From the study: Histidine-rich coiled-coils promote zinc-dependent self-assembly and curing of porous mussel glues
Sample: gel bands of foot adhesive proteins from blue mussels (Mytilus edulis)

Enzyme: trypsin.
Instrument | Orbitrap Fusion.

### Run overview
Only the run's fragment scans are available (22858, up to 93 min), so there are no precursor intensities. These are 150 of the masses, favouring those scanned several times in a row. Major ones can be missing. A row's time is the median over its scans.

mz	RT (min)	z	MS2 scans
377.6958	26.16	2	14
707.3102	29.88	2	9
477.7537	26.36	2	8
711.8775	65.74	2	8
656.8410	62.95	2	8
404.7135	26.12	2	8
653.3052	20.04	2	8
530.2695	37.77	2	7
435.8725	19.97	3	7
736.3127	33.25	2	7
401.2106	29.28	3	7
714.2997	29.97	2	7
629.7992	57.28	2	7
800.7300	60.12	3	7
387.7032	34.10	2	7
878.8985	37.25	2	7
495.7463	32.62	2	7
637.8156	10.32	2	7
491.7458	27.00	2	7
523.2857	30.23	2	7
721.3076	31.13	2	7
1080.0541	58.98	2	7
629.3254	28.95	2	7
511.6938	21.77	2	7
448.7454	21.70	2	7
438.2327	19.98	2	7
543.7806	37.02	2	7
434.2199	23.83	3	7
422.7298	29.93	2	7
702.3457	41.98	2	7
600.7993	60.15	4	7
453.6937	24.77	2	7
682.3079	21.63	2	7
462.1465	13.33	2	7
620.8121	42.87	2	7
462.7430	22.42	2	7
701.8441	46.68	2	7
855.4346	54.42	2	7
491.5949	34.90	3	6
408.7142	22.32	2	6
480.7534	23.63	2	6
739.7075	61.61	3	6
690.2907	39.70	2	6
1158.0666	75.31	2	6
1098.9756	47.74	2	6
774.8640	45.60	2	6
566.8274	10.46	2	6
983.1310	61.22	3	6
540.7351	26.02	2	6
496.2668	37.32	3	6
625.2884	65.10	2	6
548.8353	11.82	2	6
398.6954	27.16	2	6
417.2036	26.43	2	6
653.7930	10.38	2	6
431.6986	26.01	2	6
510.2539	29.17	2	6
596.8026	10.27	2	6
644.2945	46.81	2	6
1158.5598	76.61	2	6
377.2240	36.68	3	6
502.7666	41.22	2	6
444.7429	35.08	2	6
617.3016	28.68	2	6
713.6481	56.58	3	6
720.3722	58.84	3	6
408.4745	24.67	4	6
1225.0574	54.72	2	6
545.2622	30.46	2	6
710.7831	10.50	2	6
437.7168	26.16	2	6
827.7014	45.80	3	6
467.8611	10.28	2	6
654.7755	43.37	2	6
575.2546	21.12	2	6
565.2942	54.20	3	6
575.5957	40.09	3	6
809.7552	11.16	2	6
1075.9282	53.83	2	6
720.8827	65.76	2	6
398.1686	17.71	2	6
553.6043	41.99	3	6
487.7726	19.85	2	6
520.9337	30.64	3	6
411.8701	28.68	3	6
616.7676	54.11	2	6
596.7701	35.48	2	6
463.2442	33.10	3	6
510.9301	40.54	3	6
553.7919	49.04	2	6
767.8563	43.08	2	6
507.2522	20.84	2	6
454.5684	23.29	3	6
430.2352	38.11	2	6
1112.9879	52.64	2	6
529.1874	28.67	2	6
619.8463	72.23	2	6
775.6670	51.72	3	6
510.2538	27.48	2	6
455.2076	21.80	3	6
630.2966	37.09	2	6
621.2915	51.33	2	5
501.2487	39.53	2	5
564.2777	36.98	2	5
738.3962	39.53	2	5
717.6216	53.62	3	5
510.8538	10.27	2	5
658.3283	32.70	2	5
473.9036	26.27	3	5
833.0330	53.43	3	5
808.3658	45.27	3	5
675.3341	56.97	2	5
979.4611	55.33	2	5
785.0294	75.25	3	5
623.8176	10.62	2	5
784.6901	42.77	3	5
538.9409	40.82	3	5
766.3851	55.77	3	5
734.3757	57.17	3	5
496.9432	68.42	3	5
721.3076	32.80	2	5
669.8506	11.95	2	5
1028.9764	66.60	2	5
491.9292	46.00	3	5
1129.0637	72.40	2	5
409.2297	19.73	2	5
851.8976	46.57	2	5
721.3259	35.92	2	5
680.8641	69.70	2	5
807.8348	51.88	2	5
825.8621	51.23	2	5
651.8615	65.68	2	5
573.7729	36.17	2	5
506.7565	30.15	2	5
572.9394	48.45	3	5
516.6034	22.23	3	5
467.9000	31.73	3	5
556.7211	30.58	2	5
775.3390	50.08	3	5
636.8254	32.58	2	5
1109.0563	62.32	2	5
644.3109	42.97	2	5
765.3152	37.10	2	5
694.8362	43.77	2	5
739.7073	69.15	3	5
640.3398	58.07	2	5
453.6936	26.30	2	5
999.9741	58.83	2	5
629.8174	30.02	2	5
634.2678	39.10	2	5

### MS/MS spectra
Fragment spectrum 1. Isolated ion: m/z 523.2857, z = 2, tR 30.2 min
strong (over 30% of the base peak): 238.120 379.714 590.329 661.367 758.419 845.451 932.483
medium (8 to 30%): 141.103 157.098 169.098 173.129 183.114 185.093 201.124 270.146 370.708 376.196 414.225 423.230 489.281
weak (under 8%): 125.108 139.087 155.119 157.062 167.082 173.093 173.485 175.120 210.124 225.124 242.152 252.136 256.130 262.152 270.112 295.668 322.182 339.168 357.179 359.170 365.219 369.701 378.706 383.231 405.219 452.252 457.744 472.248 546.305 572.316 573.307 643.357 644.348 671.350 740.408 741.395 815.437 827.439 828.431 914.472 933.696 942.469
Assignments: y7 at 758.419, y5 at 590.329, y7^2 at 379.714, y6 at 661.367, y8 at 845.451, y9 at 932.483, int(SPA-H2O) at 238.120, y7-H2O^2 at 370.708, b2-H2O at 183.114, b3-H2O at 270.146, y4 at 489.281, y8-H2O^2 at 414.225, a2 at 173.129, y3 at 376.196, y8^2 at 423.230, int(SP-CO) at 157.098, int(PA) at 169.098, int(SP) at 185.093, b2 at 201.124, int(PA-CO) at 141.103, int(SPA) at 256.130, y6-H2O at 643.357, y7-NH3 at 741.395, y1 at 175.120, y2 at 262.152, y7-H2O at 740.408, int(SP-H2O) at 167.082, y3-NH3 at 359.170, y9-H2O at 914.472, int(SPAT) at 357.179, y8-H2O at 827.439, y5-H2O at 572.316, y5-NH3 at 573.307, y6-H2O^2 at 322.182, y8-NH3 at 828.431, int(PATL) at 383.231, y5^2 at 295.668, y9-H2O^2 at 457.744, int(AT) at 173.093
What it could be: {"LSSPATLNSR": "very high, 99%"}

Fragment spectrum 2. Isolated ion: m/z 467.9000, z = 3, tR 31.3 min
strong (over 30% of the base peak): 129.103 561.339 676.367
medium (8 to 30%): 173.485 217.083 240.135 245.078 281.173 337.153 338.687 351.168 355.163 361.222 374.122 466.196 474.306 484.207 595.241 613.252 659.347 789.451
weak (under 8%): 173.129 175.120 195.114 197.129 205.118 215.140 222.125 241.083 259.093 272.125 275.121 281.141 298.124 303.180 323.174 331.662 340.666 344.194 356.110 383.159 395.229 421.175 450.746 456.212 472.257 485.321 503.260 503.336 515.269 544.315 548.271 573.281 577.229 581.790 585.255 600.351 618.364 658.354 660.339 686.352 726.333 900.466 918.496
Assignments: y5 at 676.367, y4 at 561.339, y4^2 at 281.173, y3 at 474.306, y2 at 361.222, y5^2 at 338.687, y5-H2O at 658.354, y2-NH3 at 344.194, y1 at 175.120, y4-NH3 at 544.315, b6 at 726.333
What it could be: {"FQQAHNDSIK[Carboxymethyl]R": "moderate, 75%"}

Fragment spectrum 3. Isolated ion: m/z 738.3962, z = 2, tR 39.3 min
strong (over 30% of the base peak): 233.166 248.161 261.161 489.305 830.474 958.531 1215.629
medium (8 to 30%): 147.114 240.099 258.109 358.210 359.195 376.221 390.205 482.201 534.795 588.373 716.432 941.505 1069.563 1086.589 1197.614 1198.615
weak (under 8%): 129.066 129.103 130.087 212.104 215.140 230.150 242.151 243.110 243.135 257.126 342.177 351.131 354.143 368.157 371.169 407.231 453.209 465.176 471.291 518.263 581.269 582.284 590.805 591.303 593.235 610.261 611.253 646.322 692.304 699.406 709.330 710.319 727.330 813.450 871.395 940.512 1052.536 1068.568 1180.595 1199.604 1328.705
Assignments: a2 at 233.166, y4 at 489.305, b2 at 261.161, y7 at 830.474, y2 at 248.161, y10 at 1215.629, y8 at 958.531, y9 at 1086.589, y3 at 376.221, y5 at 588.373, y9-NH3 at 1069.563, int(EQ-H2O) at 240.099, y3-NH3 at 359.195, y8-NH3 at 941.505, y3-H2O at 358.210, b3 at 390.205, y6 at 716.432, y9-H2O^2 at 534.795, y10-NH3 at 1198.615, y1 at 147.114, int(EQ) at 258.109, y6-NH3 at 699.406, b4 at 518.263, y2-H2O at 230.150, int(LE) at 243.135, b7-NH3 at 871.395, int(QN) at 243.110, y7-NH3 at 813.450, int(NQV) at 342.177, int(QQN) at 371.169, y7-NH3^2 at 407.231, y1-H2O at 129.103, int(LQ) at 242.151, b5 at 646.322, y4-H2O at 471.291, int(QQ) at 257.126, y1-NH3 at 130.087, int(LE-CO) at 215.140
What it could be: {"FLEQQNQVLQTK": "very high, 99%"}

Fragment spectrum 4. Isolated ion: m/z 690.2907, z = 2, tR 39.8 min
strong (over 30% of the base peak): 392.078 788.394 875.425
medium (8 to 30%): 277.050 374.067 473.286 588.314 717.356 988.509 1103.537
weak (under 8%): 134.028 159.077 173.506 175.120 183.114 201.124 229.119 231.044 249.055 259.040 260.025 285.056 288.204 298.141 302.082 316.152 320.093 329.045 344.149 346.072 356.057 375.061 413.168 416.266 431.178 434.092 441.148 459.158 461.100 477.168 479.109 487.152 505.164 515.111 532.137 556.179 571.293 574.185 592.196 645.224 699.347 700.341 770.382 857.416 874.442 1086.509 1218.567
Assignments: y8 at 875.425, b3 at 392.078, y7 at 788.394, y4 at 473.286, y6 at 717.356, y5 at 588.314, b2 at 277.050, y9 at 988.509, b3-H2O at 374.067, y10 at 1103.537, a1 at 134.028, y1 at 175.120, a2 at 249.055, y8-H2O at 857.416, a4 at 477.168, int(LS) at 201.124, b2-H2O at 259.040, y2 at 288.204, b5-H2O at 574.185, b5 at 592.196, y6-H2O at 699.347, b4 at 505.164, int(DLS) at 316.152, int(DL) at 229.119, y11 at 1218.567, int(DLS-H2O) at 298.141, y7-H2O at 770.382, y10-NH3 at 1086.509, int(LS-H2O) at 183.114, b6-H2O at 645.224, int(SA) at 159.077, b4-H2O at 487.152, int(DDL) at 344.149, y5-NH3 at 571.293, y3 at 416.266, int(DDLS) at 431.178
What it could be: {"C[Carboxymethyl]DDLSAEN[Deamidated]GQLR": "very high, 99%"}

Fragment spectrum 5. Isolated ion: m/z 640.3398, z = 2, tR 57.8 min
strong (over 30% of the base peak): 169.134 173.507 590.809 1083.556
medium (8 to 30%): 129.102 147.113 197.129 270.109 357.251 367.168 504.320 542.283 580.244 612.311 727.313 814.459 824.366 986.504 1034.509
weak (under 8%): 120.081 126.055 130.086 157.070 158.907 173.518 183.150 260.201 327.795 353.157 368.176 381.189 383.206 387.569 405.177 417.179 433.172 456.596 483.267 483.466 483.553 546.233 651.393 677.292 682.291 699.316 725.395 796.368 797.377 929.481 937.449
Assignments: y9 at 1083.556, y10^2 at 590.809, a2 at 169.134, y9^2 at 542.283, b2 at 197.129, y3 at 357.251, int(PGDYFF) at 727.313, y4 at 504.320, y8 at 986.504, y1 at 147.113, int(PGDYF) at 580.244, int(PGD) at 270.109, y6 at 814.459, y1-H2O at 129.102, int(PPGDYF) at 677.292, y5 at 651.393, y1-NH3 at 130.086, immonium F at 120.081, int(PGDY) at 433.172, y7 at 929.481, y2 at 260.201
What it could be: {"VPPGDYFFPIK": "very high, 99%"}

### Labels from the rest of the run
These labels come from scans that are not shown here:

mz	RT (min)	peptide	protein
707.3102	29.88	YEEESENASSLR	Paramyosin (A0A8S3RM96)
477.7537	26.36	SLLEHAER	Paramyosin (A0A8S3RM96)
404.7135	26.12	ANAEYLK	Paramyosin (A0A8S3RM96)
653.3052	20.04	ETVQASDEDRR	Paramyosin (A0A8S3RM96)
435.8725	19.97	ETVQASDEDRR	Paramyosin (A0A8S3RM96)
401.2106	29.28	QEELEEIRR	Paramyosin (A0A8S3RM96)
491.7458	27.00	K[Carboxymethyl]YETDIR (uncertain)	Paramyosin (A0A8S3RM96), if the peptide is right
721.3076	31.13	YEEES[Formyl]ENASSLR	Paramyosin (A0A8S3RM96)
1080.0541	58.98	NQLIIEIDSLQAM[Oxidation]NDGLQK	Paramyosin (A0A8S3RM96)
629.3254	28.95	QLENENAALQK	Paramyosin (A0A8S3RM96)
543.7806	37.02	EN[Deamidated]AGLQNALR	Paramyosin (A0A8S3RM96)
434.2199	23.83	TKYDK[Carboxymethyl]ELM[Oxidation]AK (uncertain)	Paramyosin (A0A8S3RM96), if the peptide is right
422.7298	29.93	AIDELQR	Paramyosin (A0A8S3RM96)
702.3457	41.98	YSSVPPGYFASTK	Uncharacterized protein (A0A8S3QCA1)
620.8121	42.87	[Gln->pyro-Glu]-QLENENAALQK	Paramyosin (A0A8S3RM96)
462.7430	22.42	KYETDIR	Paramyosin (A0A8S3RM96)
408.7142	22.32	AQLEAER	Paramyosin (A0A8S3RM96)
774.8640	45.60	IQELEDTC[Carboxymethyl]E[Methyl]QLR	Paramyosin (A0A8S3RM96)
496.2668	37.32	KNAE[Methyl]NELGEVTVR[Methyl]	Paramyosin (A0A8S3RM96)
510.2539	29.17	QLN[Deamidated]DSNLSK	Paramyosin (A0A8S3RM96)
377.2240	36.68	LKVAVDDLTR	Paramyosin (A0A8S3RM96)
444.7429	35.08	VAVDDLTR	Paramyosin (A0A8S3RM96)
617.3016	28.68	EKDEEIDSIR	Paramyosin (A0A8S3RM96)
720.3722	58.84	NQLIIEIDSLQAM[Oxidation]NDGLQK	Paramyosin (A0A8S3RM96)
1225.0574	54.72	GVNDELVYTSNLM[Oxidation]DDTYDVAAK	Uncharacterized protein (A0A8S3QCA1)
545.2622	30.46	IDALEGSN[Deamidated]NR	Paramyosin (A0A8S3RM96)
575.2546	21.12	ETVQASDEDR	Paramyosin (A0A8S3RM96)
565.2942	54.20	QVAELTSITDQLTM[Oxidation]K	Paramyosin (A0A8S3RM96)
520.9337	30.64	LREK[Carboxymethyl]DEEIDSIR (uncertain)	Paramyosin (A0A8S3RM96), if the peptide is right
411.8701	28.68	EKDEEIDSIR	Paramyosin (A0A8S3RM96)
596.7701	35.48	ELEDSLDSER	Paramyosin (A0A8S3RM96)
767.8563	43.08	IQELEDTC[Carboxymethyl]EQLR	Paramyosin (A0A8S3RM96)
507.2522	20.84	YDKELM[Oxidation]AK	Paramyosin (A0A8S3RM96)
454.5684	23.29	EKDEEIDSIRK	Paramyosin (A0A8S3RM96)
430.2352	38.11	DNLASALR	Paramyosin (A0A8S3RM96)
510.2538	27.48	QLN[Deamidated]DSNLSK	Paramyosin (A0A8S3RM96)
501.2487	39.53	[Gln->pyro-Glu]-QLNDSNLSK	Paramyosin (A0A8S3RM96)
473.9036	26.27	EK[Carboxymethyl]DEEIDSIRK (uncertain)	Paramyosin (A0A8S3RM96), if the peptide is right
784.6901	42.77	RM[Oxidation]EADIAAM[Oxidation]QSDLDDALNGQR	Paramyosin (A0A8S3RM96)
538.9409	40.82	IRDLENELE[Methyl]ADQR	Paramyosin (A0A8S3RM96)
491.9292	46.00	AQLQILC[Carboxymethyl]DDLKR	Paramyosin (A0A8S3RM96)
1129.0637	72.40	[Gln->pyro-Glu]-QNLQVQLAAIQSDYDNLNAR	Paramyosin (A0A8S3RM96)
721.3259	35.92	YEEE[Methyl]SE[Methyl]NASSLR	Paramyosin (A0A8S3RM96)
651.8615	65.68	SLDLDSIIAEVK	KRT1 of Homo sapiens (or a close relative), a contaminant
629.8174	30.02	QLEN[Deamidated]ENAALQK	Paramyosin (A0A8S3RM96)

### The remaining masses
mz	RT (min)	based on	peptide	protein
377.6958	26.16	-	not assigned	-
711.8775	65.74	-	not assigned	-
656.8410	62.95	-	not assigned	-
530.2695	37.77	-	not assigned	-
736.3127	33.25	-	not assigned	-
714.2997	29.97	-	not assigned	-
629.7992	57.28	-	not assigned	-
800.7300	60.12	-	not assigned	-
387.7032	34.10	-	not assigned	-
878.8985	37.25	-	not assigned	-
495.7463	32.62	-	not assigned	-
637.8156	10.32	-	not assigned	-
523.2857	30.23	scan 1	LSSPATLNSR	Trypsin (P00761) of Sus scrofa, a contaminant
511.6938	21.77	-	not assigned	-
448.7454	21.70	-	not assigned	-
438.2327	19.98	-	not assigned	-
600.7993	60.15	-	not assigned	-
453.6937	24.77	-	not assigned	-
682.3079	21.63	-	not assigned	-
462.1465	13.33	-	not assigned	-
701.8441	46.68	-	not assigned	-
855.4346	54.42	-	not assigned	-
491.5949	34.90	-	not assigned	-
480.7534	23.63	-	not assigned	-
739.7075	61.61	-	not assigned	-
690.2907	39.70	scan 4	C[Carboxymethyl]DDLSAEN[Deamidated]GQLR	Paramyosin (A0A8S3RM96)
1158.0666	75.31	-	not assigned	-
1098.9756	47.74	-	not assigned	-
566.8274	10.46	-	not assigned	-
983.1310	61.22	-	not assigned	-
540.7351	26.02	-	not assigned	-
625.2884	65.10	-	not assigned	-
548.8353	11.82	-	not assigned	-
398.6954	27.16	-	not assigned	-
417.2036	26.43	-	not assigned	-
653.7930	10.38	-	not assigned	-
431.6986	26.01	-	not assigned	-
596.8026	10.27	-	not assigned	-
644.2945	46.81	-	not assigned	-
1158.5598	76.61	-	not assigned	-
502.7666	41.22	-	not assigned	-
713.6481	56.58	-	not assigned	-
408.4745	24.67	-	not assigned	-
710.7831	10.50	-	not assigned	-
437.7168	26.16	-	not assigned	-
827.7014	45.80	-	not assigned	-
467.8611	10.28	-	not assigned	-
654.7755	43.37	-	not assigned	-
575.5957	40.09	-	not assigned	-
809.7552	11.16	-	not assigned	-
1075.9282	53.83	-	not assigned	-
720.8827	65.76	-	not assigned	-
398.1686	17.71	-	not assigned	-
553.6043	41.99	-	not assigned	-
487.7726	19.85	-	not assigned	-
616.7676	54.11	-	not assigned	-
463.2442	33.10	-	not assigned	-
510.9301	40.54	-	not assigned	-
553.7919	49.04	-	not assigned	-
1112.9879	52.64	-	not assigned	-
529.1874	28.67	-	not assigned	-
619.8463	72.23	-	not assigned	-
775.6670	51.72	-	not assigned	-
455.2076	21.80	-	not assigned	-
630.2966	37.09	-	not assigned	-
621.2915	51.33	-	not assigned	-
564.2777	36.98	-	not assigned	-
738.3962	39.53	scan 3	FLEQQNQVLQTK	KRT1 of Homo sapiens (or a close relative), a contaminant
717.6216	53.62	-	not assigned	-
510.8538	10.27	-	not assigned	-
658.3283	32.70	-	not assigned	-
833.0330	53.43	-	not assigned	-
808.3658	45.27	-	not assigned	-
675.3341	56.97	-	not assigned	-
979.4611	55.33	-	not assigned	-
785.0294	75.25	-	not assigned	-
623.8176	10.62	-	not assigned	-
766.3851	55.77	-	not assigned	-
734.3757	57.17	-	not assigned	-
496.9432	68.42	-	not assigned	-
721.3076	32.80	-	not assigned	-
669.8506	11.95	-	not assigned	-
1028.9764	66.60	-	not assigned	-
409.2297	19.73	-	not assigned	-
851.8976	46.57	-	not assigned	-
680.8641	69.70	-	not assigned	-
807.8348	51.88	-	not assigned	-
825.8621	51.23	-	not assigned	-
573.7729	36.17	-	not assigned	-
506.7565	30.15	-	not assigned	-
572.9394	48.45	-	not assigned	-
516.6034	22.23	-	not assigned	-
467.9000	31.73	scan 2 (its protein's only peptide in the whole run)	FQQAHNDSIK[Carboxymethyl]R (uncertain)	Uncharacterized protein (A0A8S3S296), if the peptide is right (rests on one peptide)
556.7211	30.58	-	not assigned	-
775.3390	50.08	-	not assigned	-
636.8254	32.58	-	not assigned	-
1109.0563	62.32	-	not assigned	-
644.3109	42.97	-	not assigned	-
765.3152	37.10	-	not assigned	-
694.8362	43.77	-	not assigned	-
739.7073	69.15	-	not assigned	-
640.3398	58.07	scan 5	VPPGDYFFPIK	Uncharacterized protein (A0A8S3QCA1)
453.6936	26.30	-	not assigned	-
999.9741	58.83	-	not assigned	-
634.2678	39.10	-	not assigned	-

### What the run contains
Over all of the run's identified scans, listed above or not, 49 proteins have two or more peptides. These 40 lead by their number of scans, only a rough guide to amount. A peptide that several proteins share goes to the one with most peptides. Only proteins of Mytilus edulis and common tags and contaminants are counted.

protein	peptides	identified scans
Paramyosin (MEDL_24660, A0A8S3RM96)	238	1890
Trypsin (P00761, Sus scrofa), a common contaminant	20	142
Uncharacterized protein (MEDL_7520, A0A8S3QCA1)	38	92
Keratin, type II cytoskeletal 1 (KRT1, P04264, Homo sapiens), a common contaminant	36	82
Keratin, type I cytoskeletal 10 (KRT10, P13645, Homo sapiens), a common contaminant	29	56
MYH6_7 (MEDL_36678, A0A8S3T3B5)	37	41
F-actin cross-linking protein (MEDL_7186, A0A8S3Q5J1)	24	34
Keratin, type I cytoskeletal 9 (KRT9, P35527, Homo sapiens), a common contaminant	19	30
Keratin, type II cytoskeletal 2 epidermal (KRT2, P35908, Homo sapiens), a common contaminant	23	27
FLNA (MEDL_20938, A0A8S3RF35)	20	26
ACTB_G1 (MEDL_51363, A0A8S3U9V1)	13	19
Keratin, type II cytoskeletal 5 (KRT5, P13647, Homo sapiens), a common contaminant	16	18
Nongradient byssal (O76271)	6	13
MYH6_7 (MEDL_36671, A0A8S3SYT5)	11	12
HSP90B (MEDL_30224, A0A8S3SEB5)	10	11
E2.7.3.3 (MEDL_17600, A0A8S3R8F7)	10	11
Tubulin alpha chain (MEDL_40652, A0A8S3TAK1)	9	10
Tubulin beta chain (MEDL_24666, A0A8S3RWK7)	8	10
Precollagen P (preCol-P, O16161)	6	10
Twitchin (MEDL_6078, A0A8S3Q6B2)	9	9
HSP90B (MEDL_30204, A0A8S3S5L7)	9	9
Keratin, type I cytoskeletal 14 (KRT14, P02533, Homo sapiens), a common contaminant	8	8
Transgelin (MEDL_50287, A0A8S3UAI8)	7	7
SHSP domain-containing protein (MEDL_53683, A0A8S3UD50)	7	7
Tropomyosin (Q25457)	6	6
non-specific serine/threonine protein kinase (MEDL_47241, A0A8S3TMB2)	5	6
Keratin, type II cytoskeletal 6A (KRT6A, P02538, Homo sapiens), a common contaminant	5	5
Vinculin (MEDL_36897, A0A8S3SQS6)	5	5
Albumin (ALB, P02768, Homo sapiens), a common contaminant	4	4
COL6A (MEDL_1132, A0A8S3PPC0)	4	4
Uncharacterized protein (MEDL_48358, A0A8S3TQ41)	4	4
HSP90A (MEDL_57432, A0A8S3UNI6)	4	4
VCP (MEDL_2453, A0A8S3PVZ6)	4	4
Dermcidin (DCD, P81605, Homo sapiens), a common contaminant	3	3
Desmoglein-1 (DSG1, Q02413, Homo sapiens), a common contaminant	3	3
COL6A (MEDL_55979, A0A8S3UC33)	3	3
EEF2 (MEDL_37156, A0A8S3SSX2)	3	3
Elongation factor 1-alpha (D9IWS1)	3	3
Vinculin (MEDL_36978, A0A8S3SU55)	3	3
KPNB1 (MEDL_46187, A0A8S3TQ48)	2	3